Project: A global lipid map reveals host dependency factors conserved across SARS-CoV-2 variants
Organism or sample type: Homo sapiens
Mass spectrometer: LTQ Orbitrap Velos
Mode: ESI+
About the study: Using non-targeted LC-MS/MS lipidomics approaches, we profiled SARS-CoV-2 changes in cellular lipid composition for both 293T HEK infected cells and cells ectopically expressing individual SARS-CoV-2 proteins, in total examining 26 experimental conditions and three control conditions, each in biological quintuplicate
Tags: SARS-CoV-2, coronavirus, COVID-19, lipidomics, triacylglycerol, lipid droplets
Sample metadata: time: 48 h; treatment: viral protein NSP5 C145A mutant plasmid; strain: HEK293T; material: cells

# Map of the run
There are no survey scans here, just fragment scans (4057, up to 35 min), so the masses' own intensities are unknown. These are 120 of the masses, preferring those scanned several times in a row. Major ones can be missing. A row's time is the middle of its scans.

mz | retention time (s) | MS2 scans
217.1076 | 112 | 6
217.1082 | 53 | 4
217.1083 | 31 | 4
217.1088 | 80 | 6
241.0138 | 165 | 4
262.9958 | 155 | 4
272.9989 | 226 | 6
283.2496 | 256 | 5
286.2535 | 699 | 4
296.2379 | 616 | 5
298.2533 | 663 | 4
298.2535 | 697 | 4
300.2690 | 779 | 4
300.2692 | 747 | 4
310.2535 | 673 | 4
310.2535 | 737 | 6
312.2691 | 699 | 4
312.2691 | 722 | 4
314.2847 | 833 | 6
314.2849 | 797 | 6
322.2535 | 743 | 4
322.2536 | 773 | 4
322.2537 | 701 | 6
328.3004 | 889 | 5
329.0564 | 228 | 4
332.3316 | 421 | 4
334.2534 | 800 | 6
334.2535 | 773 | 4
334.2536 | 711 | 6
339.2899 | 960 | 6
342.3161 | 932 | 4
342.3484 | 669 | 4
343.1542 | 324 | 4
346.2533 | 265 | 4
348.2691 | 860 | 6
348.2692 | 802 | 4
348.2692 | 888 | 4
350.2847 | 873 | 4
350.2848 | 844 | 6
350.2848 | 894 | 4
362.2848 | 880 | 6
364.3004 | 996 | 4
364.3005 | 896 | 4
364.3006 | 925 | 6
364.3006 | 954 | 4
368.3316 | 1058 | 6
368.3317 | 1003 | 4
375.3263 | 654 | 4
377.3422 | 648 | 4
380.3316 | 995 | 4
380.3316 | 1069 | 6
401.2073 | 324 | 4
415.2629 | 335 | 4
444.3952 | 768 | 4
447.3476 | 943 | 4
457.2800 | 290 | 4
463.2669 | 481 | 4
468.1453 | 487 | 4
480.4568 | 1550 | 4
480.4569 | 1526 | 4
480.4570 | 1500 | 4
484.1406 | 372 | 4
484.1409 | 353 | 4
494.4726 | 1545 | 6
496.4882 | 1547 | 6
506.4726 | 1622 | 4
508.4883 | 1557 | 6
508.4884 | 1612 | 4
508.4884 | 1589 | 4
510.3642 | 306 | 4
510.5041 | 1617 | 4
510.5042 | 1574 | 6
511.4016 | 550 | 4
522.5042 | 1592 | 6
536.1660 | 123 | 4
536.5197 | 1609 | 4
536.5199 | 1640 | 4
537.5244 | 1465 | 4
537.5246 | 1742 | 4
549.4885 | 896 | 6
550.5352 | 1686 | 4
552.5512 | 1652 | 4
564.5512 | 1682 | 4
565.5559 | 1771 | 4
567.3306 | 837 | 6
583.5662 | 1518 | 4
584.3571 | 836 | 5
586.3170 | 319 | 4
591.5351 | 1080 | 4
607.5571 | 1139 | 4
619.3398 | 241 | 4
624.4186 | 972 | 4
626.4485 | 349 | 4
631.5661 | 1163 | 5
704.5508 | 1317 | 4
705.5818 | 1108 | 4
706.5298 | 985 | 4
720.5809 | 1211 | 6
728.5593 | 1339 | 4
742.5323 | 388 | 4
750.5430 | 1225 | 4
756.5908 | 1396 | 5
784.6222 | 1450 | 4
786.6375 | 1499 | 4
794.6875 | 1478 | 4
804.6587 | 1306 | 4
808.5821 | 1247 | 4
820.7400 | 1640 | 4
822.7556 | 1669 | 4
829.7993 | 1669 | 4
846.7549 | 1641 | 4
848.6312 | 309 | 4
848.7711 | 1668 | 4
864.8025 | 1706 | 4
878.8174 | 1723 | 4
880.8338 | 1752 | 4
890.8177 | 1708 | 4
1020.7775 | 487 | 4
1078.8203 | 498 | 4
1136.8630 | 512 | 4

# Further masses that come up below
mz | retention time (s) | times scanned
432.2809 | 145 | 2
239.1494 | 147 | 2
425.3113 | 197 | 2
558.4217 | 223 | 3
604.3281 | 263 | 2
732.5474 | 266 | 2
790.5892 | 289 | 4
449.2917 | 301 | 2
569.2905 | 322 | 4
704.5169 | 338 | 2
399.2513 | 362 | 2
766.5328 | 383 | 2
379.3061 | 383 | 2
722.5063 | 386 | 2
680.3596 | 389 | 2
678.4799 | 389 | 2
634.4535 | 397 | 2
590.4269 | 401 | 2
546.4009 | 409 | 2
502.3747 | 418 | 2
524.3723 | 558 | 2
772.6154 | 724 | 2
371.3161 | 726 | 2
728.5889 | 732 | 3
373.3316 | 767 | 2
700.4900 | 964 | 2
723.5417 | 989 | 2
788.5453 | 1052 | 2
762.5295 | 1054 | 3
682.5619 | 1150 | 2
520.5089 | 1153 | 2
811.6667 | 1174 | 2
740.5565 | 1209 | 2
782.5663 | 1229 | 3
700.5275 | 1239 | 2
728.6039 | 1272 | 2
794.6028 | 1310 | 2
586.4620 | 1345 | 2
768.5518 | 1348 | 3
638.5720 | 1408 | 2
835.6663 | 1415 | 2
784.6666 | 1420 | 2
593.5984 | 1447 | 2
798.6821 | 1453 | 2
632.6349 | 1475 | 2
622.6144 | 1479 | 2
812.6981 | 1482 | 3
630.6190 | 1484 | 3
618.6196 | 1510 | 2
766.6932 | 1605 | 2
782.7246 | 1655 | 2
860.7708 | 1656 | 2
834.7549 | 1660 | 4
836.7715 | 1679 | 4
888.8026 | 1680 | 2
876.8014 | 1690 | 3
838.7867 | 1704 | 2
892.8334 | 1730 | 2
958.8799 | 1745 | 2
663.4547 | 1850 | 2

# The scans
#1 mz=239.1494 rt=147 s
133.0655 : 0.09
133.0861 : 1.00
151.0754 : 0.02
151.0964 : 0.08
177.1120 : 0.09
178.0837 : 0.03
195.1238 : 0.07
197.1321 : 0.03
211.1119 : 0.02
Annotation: pentaethylene glycol, OCCOCCOCCOCCOCCO; C10H22O6, [M+H]+. No standard was run.
Structure candidates for C10H22O6 [M+H]+, most likely first: 0.92 pentaethylene glycol, OCCOCCOCCOCCOCCO; 0.08 other
Peaks: 195.1238 C8H19O5+; 177.1120 C8H17O4+; 151.0964 C6H15O4+; 133.0861 C6H13O3+

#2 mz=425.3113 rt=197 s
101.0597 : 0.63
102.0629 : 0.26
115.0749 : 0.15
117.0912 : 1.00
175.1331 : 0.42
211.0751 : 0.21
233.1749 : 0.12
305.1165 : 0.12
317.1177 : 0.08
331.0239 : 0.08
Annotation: Likely PPG (7), CC(O)COC(C)COC(C)COC(C)COC(C)COC(C)COC(C)CO (C21H44O8, [M+H]+).
Structure candidates for C21H44O8 [M+H]+, most likely first: 0.77 PPG (7), CC(O)COC(C)COC(C)COC(C)COC(C)COC(C)COC(C)CO; 0.23 other
Peaks: 233.1749 C12H25O4+; 175.1331 C9H19O3+; 117.0912 C6H13O2+; 115.0749 C6H11O2+; 101.0597 C5H9O2+

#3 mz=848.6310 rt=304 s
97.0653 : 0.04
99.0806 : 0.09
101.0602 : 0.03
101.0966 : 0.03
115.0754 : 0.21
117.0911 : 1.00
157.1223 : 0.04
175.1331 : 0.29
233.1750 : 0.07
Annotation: Likely CC(O)COC(C)COC(C)COC(C)COC(C)COC(C)COC(C)COC(C)COC(C)COC(C)COC(C)COC(C)COC(C)COC(C)CO (C42H86O15, [M+NH4]+). Likely class: Organooxygen compounds.
Structure candidates for C42H86O15 [M+NH4]+, most likely first: 0.77 CC(O)COC(C)COC(C)COC(C)COC(C)COC(C)COC(C)COC(C)COC(C)COC(C)COC(C)COC(C)COC(C)COC(C)CO; 0.23 other
Peaks: 233.1750 C12H25O4+; 175.1331 C9H19O3+; 157.1223 C9H17O2+; 117.0911 C6H13O2+; 115.0754 C6H11O2+; 99.0806 C6H11O+

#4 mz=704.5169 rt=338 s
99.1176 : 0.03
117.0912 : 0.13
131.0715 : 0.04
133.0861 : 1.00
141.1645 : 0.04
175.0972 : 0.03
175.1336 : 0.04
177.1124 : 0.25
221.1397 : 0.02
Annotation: Tentatively CCCCCCCCCCOCCOCCOCCOCCOCCOCCOCCOCCOCCOCCOCCOCCO or a related isomer (C34H70O13, [M+NH4]+). Likely class: Organooxygen compounds.
Peaks: 177.1124 C8H17O4+; 133.0861 C6H13O3+; 117.0912 C6H13O2+

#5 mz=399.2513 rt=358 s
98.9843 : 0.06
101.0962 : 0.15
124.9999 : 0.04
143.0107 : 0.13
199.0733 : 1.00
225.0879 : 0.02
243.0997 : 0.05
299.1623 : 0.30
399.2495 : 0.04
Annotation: Tri(butoxyethyl)phosphate, C18H39O7P, [M+H]+, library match (level 2). SMILES CCCCOCCOP(=O)(OCCOCCCC)OCCOCCCC.
Peaks: 399.2495 C18H40O7P+ precursor; 299.1623 C12H28O6P+; 243.0997 C8H20O6P+; 199.0733 C6H16O5P+; 143.0107 C2H8O5P+; 124.9999 C2H6O4P+; 101.0962 C6H13O+; 98.9843 H4O4P+

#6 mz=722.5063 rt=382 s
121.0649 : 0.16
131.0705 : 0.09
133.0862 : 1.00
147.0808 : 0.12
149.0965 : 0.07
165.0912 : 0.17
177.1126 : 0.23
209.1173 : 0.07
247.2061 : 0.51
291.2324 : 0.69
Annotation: Tentatively CCCCCCCCCc1ccc(OCCOCCOCCOCCOCCOCCOCCOCCOCCOCCOCCO)cc1 or a related isomer (C37H68O12, [M+NH4]+).
Structure candidates for C37H68O12 [M+NH4]+, most likely first: 0.39 CCCCCCCCCc1ccc(OCCOCCOCCOCCOCCOCCOCCOCCOCCOCCOCCO)cc1; 0.05 CCCCCCC(C)(C)c1ccc(OCCOCCOCCOCCOCCOCCOCCOCCOCCOCCOCCO)cc1; 0.05 CCC(C)CCC(CC)c1ccc(OCCOCCOCCOCCOCCOCCOCCOCCOCCOCCOCCO)cc1; 0.04 CCCCCC(C)(CC)c1ccc(OCCOCCOCCOCCOCCOCCOCCOCCOCCOCCOCCO)cc1; 0.47 other
Peaks: 291.2324 C19H31O2+; 247.2061 C17H27O+; 209.1173 C12H17O3+; 177.1126 C8H17O4+; 165.0912 C10H13O2+; 149.0965 C10H13O+; 147.0808 C10H11O+; 133.0862 C6H13O3+; 131.0705 C6H11O3+; 121.0649 C8H9O+

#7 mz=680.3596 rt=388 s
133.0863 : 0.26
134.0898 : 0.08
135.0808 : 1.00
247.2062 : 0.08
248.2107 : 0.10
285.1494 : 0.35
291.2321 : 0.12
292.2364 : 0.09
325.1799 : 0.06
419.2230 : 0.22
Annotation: Tentatively CC(C)(c1ccc(O)cc1)c1ccc(OCC(O)COc2ccc(C(C)(C)c3ccc(OCC(O)COc4ccccc4)cc3)cc2)cc1 (C42H46O7, [M+NH4]+).
Structure candidates for C42H46O7 [M+NH4]+, most likely first: 0.53 CC(C)(c1ccc(O)cc1)c1ccc(OCC(O)COc2ccc(C(C)(C)c3ccc(OCC(O)COc4ccccc4)cc3)cc2)cc1; 0.47 other
Peaks: 419.2230 C27H31O4+; 325.1799 C21H25O3+; 291.2321 C19H31O2+; 285.1494 C18H21O3+; 247.2062 C17H27O+; 135.0808 C9H11O+

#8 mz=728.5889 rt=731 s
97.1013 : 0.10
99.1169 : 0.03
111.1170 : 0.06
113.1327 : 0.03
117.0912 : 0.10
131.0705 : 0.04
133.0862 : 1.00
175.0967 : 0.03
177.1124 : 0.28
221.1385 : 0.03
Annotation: Tentatively CCCCCCCCCCCCCCCCCCOCCOCCOCCOCCOCCOCCOCCOCCOCCOCCO or a related isomer (C38H78O11, [M+NH4]+). Likely class: Organooxygen compounds.
Peaks: 131.0705 C6H11O3+; 117.0912 C6H13O2+; 111.1170 C8H15+; 97.1013 C7H13+

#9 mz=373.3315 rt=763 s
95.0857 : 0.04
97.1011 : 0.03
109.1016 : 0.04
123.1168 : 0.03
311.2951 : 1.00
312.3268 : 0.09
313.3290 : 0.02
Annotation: Tentatively 2-(2-hydroxyethoxy)ethyl octadecanoate, CCCCCCCCCCCCCCCCCC(=O)OCCOCCO or a related isomer (C22H44O4, [M+H]+).
Peaks: 311.2951 C20H39O2+; 95.0857 C7H11+

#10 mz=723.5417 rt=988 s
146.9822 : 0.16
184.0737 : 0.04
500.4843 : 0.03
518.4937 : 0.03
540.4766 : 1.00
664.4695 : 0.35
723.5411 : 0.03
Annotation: Lipid SM 34:2;O2 (C39H77N2O6P, [M+Na]+); chains and positions are not fixed.
Peaks: 723.5411 C39H77N2NaO6P+ precursor; 664.4695 C36H68NNaO6P+; 146.9822 C2H5NaO4P+

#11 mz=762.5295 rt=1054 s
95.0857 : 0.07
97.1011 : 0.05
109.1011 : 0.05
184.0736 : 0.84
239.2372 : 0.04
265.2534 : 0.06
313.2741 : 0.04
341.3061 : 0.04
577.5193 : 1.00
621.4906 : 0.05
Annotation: PS 34:1, C40H76NO10P, [M+H]+; phosphatidylserine by its class-specific fragments.
Peaks: 577.5193 C37H69O4+; 313.2741 C19H37O3+; 265.2534 C18H33O+; 239.2372 C16H31O+; 109.1011 C8H13+; 97.1011 C7H13+; 95.0857 C7H11+

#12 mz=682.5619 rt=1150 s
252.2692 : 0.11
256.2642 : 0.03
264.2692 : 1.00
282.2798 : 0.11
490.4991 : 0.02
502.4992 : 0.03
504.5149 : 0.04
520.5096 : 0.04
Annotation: Likely the lipid HexCer 34:1;O2 (C40H77NO8, [M+H-H2O]+).
Peaks: 520.5096 C34H66NO2+; 504.5149 C34H66NO+; 282.2798 C18H36NO+; 264.2692 C18H34N+; 252.2692 C17H34N+

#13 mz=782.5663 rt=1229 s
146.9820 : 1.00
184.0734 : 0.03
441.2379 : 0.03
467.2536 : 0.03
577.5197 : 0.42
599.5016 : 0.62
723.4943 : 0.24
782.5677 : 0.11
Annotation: Lipid PC 34:1 (C42H82NO8P, [M+Na]+); chains and positions are not fixed.
Peaks: 782.5677 C42H82NNaO8P+ precursor; 723.4943 C39H73NaO8P+; 599.5016 C37H68NaO4+; 146.9820 C2H5NaO4P+

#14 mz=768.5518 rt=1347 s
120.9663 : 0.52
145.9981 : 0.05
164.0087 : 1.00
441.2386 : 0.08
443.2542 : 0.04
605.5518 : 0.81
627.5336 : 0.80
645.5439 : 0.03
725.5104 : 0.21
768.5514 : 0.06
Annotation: Lipid PE 36:1 (C41H80NO8P, [M+Na]+); chains and positions are not fixed.
Peaks: 768.5514 C41H80NNaO8P+ precursor; 725.5104 C39H75NaO8P+; 627.5336 C39H72NaO4+; 605.5518 C39H73O4+; 441.2386 C21H39NaO6P+; 164.0087 C2H8NNaO4P+; 145.9981 C2H6NNaO3P+

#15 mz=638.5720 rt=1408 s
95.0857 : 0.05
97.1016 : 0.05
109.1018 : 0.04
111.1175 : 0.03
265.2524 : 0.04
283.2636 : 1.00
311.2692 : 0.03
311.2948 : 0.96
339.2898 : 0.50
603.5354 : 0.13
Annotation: [M+NH4]+ of DG 18:1_18:1, C39H72O5 (rule-based lipid annotation).
Peaks: 603.5354 C39H71O4+; 339.2898 C21H39O3+; 311.2948 C20H39O2+; 283.2636 C18H35O2+; 265.2524 C18H33O+; 97.1016 C7H13+; 95.0857 C7H11+

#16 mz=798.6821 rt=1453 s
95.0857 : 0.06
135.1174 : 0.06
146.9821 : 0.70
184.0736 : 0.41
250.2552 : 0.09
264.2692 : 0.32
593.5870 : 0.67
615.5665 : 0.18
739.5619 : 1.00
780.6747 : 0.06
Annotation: HexCer 18:1;O2/23:0, C47H91NO8, [M+H]+; hexosylceramide by its class-specific fragments.
Peaks: 780.6747 C47H90NO7+; 593.5870 C39H77O3+; 264.2692 C18H34N+; 135.1174 C10H15+; 95.0857 C7H11+

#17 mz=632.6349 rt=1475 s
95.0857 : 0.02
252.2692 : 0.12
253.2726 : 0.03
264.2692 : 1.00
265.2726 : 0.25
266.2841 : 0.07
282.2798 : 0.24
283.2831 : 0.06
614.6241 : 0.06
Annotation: Lipid: Cer 18:1;O2/24:0 (C42H83NO3, [M+H-H2O]+). Double-bond positions are not determined.
Peaks: 614.6241 C42H80NO+; 282.2798 C18H36NO+; 266.2841 C18H36N+; 264.2692 C18H34N+; 252.2692 C17H34N+

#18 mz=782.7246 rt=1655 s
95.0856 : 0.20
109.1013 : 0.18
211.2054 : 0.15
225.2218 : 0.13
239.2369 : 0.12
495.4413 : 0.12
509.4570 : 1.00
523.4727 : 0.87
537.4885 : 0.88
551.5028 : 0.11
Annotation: Level 3: TG 45:0 | C48H92O6 | [M+NH4]+.
Peaks: 551.5028 C35H67O4+; 537.4885 C34H65O4+; 523.4727 C33H63O4+; 509.4570 C32H61O4+; 495.4413 C31H59O4+; 239.2369 C16H31O+; 225.2218 C15H29O+; 211.2054 C14H27O+; 109.1013 C8H13+; 95.0856 C7H11+

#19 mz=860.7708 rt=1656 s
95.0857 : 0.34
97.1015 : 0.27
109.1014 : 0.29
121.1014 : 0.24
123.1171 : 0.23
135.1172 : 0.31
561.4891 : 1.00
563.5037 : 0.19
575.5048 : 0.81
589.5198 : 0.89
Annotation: Level 3: TG 51:3 | C54H98O6 | [M+NH4]+. Only the total of carbons and double bonds is known.
Peaks: 589.5198 C38H69O4+; 575.5048 C37H67O4+; 563.5037 C36H67O4+; 561.4891 C36H65O4+; 135.1172 C10H15+; 123.1171 C9H15+; 121.1014 C9H13+; 109.1014 C8H13+; 97.1015 C7H13+; 95.0857 C7H11+

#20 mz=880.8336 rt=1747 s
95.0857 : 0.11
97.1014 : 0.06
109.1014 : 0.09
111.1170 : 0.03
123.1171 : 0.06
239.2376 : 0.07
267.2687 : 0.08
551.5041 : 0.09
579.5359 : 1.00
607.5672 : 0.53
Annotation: Lipid: TG 52:0 (C55H106O6, [M+NH4]+). Only the total of carbons and double bonds is known.
Peaks: 607.5672 C39H75O4+; 579.5359 C37H71O4+; 551.5041 C35H67O4+; 267.2687 C18H35O+; 239.2376 C16H31O+; 123.1171 C9H15+; 109.1014 C8H13+; 97.1014 C7H13+; 95.0857 C7H11+

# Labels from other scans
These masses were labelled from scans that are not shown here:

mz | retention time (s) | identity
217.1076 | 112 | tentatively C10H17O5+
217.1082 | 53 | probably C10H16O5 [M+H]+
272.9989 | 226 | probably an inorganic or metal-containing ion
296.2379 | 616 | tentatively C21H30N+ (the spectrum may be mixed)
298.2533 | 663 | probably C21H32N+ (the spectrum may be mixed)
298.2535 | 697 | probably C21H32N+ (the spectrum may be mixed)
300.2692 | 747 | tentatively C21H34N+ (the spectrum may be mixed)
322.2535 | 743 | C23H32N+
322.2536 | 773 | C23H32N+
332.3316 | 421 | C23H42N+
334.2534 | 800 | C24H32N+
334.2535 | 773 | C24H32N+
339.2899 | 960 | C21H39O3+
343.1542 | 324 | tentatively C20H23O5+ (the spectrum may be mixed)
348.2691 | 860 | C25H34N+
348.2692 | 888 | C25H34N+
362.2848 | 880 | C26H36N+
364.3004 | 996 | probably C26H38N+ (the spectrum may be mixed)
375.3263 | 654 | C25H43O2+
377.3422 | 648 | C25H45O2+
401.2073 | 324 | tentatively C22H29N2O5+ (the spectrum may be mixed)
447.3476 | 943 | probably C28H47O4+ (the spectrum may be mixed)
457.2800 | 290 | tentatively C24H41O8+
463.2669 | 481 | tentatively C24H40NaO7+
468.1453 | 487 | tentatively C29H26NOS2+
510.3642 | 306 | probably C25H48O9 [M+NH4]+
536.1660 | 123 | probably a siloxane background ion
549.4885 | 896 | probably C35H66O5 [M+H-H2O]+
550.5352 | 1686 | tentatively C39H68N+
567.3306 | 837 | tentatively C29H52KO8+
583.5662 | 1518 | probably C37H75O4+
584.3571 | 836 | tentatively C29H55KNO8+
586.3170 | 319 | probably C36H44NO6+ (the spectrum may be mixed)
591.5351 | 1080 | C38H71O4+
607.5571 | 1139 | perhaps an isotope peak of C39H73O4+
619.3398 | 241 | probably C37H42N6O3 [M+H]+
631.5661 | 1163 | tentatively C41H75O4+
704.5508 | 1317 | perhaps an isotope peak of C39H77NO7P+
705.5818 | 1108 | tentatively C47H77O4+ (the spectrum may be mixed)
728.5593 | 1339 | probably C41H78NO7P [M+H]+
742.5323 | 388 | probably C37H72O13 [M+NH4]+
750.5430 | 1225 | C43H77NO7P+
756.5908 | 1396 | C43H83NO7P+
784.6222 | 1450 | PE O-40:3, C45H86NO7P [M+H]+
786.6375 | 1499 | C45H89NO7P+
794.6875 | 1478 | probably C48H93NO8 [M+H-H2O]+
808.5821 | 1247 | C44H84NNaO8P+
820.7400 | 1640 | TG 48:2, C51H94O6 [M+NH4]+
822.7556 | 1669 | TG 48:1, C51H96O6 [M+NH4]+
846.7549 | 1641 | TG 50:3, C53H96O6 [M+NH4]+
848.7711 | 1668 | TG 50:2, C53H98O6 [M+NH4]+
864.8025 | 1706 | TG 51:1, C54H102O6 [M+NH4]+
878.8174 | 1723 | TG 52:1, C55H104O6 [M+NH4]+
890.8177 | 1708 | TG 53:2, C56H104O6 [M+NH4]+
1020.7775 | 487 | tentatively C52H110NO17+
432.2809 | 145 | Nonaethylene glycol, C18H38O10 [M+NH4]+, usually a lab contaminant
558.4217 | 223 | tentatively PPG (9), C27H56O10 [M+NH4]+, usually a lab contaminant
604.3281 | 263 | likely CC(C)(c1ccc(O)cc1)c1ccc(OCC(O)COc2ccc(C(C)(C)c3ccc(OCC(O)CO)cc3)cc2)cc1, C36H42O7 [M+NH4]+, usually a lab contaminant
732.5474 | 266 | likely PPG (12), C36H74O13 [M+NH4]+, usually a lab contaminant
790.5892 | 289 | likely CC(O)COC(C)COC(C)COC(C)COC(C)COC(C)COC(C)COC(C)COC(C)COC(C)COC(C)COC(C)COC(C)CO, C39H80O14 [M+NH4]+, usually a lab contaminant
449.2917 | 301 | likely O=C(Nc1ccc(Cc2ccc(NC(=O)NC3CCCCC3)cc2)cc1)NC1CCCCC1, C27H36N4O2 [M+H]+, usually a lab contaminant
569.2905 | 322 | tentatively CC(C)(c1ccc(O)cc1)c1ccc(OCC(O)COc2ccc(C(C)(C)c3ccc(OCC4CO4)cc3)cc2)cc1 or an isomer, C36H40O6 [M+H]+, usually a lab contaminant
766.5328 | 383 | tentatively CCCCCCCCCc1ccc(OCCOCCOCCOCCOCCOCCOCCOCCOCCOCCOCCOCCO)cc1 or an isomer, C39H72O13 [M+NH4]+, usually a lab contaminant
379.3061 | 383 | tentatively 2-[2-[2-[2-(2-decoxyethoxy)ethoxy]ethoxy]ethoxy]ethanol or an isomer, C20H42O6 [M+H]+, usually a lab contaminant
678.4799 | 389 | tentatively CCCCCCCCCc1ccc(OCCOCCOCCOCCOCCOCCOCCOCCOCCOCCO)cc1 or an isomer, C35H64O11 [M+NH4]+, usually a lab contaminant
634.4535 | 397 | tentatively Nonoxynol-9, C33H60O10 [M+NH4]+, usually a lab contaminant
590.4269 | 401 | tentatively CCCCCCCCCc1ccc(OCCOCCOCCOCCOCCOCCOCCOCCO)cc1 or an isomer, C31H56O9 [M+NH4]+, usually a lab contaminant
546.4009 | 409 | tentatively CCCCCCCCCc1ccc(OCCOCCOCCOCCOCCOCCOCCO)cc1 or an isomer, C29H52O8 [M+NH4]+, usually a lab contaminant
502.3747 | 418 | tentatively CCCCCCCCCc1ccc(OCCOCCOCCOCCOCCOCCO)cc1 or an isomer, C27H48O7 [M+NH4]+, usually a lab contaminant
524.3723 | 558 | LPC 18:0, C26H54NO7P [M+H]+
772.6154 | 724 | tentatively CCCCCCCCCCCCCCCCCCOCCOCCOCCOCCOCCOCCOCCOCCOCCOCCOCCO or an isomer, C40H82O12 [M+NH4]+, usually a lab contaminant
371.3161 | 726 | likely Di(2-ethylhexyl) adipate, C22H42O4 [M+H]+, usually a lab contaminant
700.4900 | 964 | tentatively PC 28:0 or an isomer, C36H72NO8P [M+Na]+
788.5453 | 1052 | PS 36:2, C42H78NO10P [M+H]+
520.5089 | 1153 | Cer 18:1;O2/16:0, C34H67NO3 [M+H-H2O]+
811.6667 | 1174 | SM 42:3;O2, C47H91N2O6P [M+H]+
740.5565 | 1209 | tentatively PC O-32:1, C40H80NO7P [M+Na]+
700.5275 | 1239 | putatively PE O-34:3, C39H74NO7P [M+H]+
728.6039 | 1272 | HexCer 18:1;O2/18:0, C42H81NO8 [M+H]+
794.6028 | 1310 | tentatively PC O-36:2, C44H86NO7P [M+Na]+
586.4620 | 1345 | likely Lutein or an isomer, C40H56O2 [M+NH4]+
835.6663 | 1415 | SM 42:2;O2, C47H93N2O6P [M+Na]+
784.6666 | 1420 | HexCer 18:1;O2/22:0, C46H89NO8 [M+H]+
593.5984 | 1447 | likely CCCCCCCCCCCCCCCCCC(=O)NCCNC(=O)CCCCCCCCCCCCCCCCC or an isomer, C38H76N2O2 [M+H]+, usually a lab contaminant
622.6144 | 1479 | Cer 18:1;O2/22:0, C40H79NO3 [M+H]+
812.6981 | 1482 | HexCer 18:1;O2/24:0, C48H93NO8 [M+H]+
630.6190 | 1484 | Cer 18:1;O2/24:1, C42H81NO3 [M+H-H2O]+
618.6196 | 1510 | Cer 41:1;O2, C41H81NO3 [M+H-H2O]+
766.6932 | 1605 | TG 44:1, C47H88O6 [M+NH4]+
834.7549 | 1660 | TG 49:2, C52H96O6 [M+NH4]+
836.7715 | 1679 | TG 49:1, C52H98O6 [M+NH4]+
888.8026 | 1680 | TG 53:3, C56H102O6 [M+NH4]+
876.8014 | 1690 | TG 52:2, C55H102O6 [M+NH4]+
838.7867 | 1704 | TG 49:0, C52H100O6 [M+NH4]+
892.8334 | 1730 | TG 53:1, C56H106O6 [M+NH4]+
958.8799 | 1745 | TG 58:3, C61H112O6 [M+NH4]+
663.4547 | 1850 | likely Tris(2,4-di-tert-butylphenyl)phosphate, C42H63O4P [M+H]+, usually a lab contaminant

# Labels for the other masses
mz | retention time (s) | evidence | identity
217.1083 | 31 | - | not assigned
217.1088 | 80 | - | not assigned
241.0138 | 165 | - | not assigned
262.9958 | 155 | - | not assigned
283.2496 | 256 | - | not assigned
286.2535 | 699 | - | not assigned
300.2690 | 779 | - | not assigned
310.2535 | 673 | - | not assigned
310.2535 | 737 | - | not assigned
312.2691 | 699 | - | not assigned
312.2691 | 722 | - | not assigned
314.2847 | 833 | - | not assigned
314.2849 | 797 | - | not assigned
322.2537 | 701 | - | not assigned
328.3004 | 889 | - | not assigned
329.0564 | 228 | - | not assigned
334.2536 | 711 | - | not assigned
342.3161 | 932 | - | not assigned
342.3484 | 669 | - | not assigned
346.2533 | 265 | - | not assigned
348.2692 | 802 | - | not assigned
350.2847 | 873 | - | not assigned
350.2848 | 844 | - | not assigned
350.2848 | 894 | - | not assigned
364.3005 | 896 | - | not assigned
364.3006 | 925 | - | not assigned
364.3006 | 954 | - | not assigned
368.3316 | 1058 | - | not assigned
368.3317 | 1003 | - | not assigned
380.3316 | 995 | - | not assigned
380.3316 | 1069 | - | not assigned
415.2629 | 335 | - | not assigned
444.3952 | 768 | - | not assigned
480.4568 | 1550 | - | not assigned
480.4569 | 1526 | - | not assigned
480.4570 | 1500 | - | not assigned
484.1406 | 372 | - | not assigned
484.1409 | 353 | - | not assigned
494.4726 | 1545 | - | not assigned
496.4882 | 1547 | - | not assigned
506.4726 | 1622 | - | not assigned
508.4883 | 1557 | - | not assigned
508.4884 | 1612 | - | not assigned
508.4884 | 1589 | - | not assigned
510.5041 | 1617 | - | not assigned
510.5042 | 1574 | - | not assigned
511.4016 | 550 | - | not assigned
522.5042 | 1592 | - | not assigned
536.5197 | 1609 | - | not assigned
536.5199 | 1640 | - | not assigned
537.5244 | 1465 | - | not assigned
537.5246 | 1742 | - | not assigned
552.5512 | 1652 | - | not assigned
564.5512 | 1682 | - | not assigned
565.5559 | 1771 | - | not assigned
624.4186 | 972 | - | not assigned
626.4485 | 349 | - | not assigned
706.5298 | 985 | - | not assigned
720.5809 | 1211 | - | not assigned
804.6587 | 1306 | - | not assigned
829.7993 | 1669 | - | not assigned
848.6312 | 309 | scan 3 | likely CC(O)COC(C)COC(C)COC(C)COC(C)COC(C)COC(C)COC(C)COC(C)COC(C)COC(C)COC(C)COC(C)COC(C)CO, C42H86O15 [M+NH4]+, usually a lab contaminant
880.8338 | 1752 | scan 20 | TG 52:0, C55H106O6 [M+NH4]+
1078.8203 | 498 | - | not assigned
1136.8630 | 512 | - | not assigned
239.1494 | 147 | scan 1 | pentaethylene glycol, C10H22O6 [M+H]+, usually a lab contaminant
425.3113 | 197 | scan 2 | likely PPG (7), C21H44O8 [M+H]+, usually a lab contaminant
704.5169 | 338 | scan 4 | tentatively CCCCCCCCCCOCCOCCOCCOCCOCCOCCOCCOCCOCCOCCOCCOCCO or an isomer, C34H70O13 [M+NH4]+, usually a lab contaminant
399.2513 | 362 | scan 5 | putatively Tri(butoxyethyl)phosphate, C18H39O7P [M+H]+, usually a lab contaminant
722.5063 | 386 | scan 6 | tentatively CCCCCCCCCc1ccc(OCCOCCOCCOCCOCCOCCOCCOCCOCCOCCOCCO)cc1 or an isomer, C37H68O12 [M+NH4]+, usually a lab contaminant
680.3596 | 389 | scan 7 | tentatively CC(C)(c1ccc(O)cc1)c1ccc(OCC(O)COc2ccc(C(C)(C)c3ccc(OCC(O)COc4ccccc4)cc3)cc2)cc1, C42H46O7 [M+NH4]+
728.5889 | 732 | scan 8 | tentatively CCCCCCCCCCCCCCCCCCOCCOCCOCCOCCOCCOCCOCCOCCOCCOCCO or an isomer, C38H78O11 [M+NH4]+, usually a lab contaminant
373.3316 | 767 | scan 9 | tentatively 2-(2-hydroxyethoxy)ethyl octadecanoate or an isomer, C22H44O4 [M+H]+, usually a lab contaminant
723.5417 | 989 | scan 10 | SM 34:2;O2, C39H77N2O6P [M+Na]+
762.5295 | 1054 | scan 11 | PS 34:1, C40H76NO10P [M+H]+
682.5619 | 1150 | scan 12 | likely HexCer 34:1;O2, C40H77NO8 [M+H-H2O]+
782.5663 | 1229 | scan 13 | PC 34:1, C42H82NO8P [M+Na]+
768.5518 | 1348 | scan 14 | PE 36:1, C41H80NO8P [M+Na]+
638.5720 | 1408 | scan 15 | DG 18:1_18:1, C39H72O5 [M+NH4]+
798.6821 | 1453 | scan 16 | HexCer 18:1;O2/23:0, C47H91NO8 [M+H]+
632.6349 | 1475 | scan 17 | Cer 18:1;O2/24:0, C42H83NO3 [M+H-H2O]+
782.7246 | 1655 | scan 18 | TG 45:0, C48H92O6 [M+NH4]+
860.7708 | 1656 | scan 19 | TG 51:3, C54H98O6 [M+NH4]+

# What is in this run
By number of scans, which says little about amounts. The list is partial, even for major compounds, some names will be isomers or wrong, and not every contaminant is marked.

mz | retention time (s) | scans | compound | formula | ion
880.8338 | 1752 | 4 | TG 52:0 | C55H106O6 | [M+NH4]+
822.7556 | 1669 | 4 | TG 48:1 | C51H96O6 | [M+NH4]+
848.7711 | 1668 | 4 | TG 50:2 | C53H98O6 | [M+NH4]+
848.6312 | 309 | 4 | likely CC(O)COC(C)COC(C)COC(C)COC(C)COC(C)COC(C)COC(C)COC(C)COC(C)COC(C)COC(C)COC(C)COC(C)CO, usually a lab contaminant | C42H86O15 | [M+NH4]+
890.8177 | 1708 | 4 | TG 53:2 | C56H104O6 | [M+NH4]+
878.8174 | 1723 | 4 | TG 52:1 | C55H104O6 | [M+NH4]+
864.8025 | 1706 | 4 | TG 51:1 | C54H102O6 | [M+NH4]+
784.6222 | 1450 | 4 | PE O-40:3 | C45H86NO7P | [M+H]+
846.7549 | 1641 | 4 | TG 50:3 | C53H96O6 | [M+NH4]+
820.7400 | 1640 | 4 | TG 48:2 | C51H94O6 | [M+NH4]+
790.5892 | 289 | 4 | likely CC(O)COC(C)COC(C)COC(C)COC(C)COC(C)COC(C)COC(C)COC(C)COC(C)COC(C)COC(C)COC(C)CO, usually a lab contaminant | C39H80O14 | [M+NH4]+
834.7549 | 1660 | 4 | TG 49:2 | C52H96O6 | [M+NH4]+
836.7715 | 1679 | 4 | TG 49:1 | C52H98O6 | [M+NH4]+
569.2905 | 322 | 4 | tentatively CC(C)(c1ccc(O)cc1)c1ccc(OCC(O)COc2ccc(C(C)(C)c3ccc(OCC4CO4)cc3)cc2)cc1 or an isomer, usually a lab contaminant | C36H40O6 | [M+H]+
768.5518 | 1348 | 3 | PE 36:1 | C41H80NO8P | [M+Na]+
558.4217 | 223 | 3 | tentatively PPG (9), usually a lab contaminant | C27H56O10 | [M+NH4]+
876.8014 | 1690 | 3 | TG 52:2 | C55H102O6 | [M+NH4]+
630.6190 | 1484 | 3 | Cer 18:1;O2/24:1 | C42H81NO3 | [M+H-H2O]+
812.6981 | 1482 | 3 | HexCer 18:1;O2/24:0 | C48H93NO8 | [M+H]+
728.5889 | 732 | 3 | tentatively CCCCCCCCCCCCCCCCCCOCCOCCOCCOCCOCCOCCOCCOCCOCCOCCO or an isomer, usually a lab contaminant | C38H78O11 | [M+NH4]+
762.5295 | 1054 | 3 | PS 34:1 | C40H76NO10P | [M+H]+
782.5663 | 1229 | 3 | PC 34:1 | C42H82NO8P | [M+Na]+
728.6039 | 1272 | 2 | HexCer 18:1;O2/18:0 | C42H81NO8 | [M+H]+
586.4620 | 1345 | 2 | likely Lutein or an isomer | C40H56O2 | [M+NH4]+
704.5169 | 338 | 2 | tentatively CCCCCCCCCCOCCOCCOCCOCCOCCOCCOCCOCCOCCOCCOCCOCCO or an isomer, usually a lab contaminant | C34H70O13 | [M+NH4]+
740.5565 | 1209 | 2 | tentatively PC O-32:1 | C40H80NO7P | [M+Na]+
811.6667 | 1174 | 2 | SM 42:3;O2 | C47H91N2O6P | [M+H]+
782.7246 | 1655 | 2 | TG 45:0 | C48H92O6 | [M+NH4]+
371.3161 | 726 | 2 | likely Di(2-ethylhexyl) adipate, usually a lab contaminant | C22H42O4 | [M+H]+
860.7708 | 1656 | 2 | TG 51:3 | C54H98O6 | [M+NH4]+
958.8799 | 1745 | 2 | TG 58:3 | C61H112O6 | [M+NH4]+
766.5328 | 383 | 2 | tentatively CCCCCCCCCc1ccc(OCCOCCOCCOCCOCCOCCOCCOCCOCCOCCOCCOCCO)cc1 or an isomer, usually a lab contaminant | C39H72O13 | [M+NH4]+
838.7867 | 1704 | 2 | TG 49:0 | C52H100O6 | [M+NH4]+
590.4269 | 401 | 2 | tentatively CCCCCCCCCc1ccc(OCCOCCOCCOCCOCCOCCOCCOCCO)cc1 or an isomer, usually a lab contaminant | C31H56O9 | [M+NH4]+
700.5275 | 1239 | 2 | putatively PE O-34:3 | C39H74NO7P | [M+H]+
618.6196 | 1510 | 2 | Cer 41:1;O2 | C41H81NO3 | [M+H-H2O]+
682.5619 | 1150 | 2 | likely HexCer 34:1;O2 | C40H77NO8 | [M+H-H2O]+
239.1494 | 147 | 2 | pentaethylene glycol, usually a lab contaminant | C10H22O6 | [M+H]+
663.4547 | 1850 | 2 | likely Tris(2,4-di-tert-butylphenyl)phosphate, usually a lab contaminant | C42H63O4P | [M+H]+
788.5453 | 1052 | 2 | PS 36:2 | C42H78NO10P | [M+H]+
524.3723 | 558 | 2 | LPC 18:0 | C26H54NO7P | [M+H]+
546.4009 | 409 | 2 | tentatively CCCCCCCCCc1ccc(OCCOCCOCCOCCOCCOCCOCCO)cc1 or an isomer, usually a lab contaminant | C29H52O8 | [M+NH4]+
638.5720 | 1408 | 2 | DG 18:1_18:1 | C39H72O5 | [M+NH4]+
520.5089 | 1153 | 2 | Cer 18:1;O2/16:0 | C34H67NO3 | [M+H-H2O]+
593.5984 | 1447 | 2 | likely CCCCCCCCCCCCCCCCCC(=O)NCCNC(=O)CCCCCCCCCCCCCCCCC or an isomer, usually a lab contaminant | C38H76N2O2 | [M+H]+
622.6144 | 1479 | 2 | Cer 18:1;O2/22:0 | C40H79NO3 | [M+H]+
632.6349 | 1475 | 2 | Cer 18:1;O2/24:0 | C42H83NO3 | [M+H-H2O]+
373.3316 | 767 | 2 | tentatively 2-(2-hydroxyethoxy)ethyl octadecanoate or an isomer, usually a lab contaminant | C22H44O4 | [M+H]+
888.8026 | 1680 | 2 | TG 53:3 | C56H102O6 | [M+NH4]+
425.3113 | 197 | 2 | likely PPG (7), usually a lab contaminant | C21H44O8 | [M+H]+
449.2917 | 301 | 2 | likely O=C(Nc1ccc(Cc2ccc(NC(=O)NC3CCCCC3)cc2)cc1)NC1CCCCC1, usually a lab contaminant | C27H36N4O2 | [M+H]+
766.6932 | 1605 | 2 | TG 44:1 | C47H88O6 | [M+NH4]+
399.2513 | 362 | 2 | putatively Tri(butoxyethyl)phosphate, usually a lab contaminant | C18H39O7P | [M+H]+
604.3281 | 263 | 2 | likely CC(C)(c1ccc(O)cc1)c1ccc(OCC(O)COc2ccc(C(C)(C)c3ccc(OCC(O)CO)cc3)cc2)cc1, usually a lab contaminant | C36H42O7 | [M+NH4]+
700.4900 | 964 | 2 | tentatively PC 28:0 or an isomer | C36H72NO8P | [M+Na]+
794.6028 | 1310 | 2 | tentatively PC O-36:2 | C44H86NO7P | [M+Na]+
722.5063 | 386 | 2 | tentatively CCCCCCCCCc1ccc(OCCOCCOCCOCCOCCOCCOCCOCCOCCOCCOCCO)cc1 or an isomer, usually a lab contaminant | C37H68O12 | [M+NH4]+
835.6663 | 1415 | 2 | SM 42:2;O2 | C47H93N2O6P | [M+Na]+
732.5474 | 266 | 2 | likely PPG (12), usually a lab contaminant | C36H74O13 | [M+NH4]+
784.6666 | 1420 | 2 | HexCer 18:1;O2/22:0 | C46H89NO8 | [M+H]+
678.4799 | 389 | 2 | tentatively CCCCCCCCCc1ccc(OCCOCCOCCOCCOCCOCCOCCOCCOCCOCCO)cc1 or an isomer, usually a lab contaminant | C35H64O11 | [M+NH4]+
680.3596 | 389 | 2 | tentatively CC(C)(c1ccc(O)cc1)c1ccc(OCC(O)COc2ccc(C(C)(C)c3ccc(OCC(O)COc4ccccc4)cc3)cc2)cc1 | C42H46O7 | [M+NH4]+
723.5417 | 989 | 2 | SM 34:2;O2 | C39H77N2O6P | [M+Na]+
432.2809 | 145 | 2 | Nonaethylene glycol, usually a lab contaminant | C18H38O10 | [M+NH4]+
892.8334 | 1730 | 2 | TG 53:1 | C56H106O6 | [M+NH4]+
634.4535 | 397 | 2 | tentatively Nonoxynol-9, usually a lab contaminant | C33H60O10 | [M+NH4]+
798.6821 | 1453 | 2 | HexCer 18:1;O2/23:0 | C47H91NO8 | [M+H]+
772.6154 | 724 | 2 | tentatively CCCCCCCCCCCCCCCCCCOCCOCCOCCOCCOCCOCCOCCOCCOCCOCCOCCO or an isomer, usually a lab contaminant | C40H82O12 | [M+NH4]+
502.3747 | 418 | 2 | tentatively CCCCCCCCCc1ccc(OCCOCCOCCOCCOCCOCCO)cc1 or an isomer, usually a lab contaminant | C27H48O7 | [M+NH4]+
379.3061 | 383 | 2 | tentatively 2-[2-[2-[2-(2-decoxyethoxy)ethoxy]ethoxy]ethoxy]ethanol or an isomer, usually a lab contaminant | C20H42O6 | [M+H]+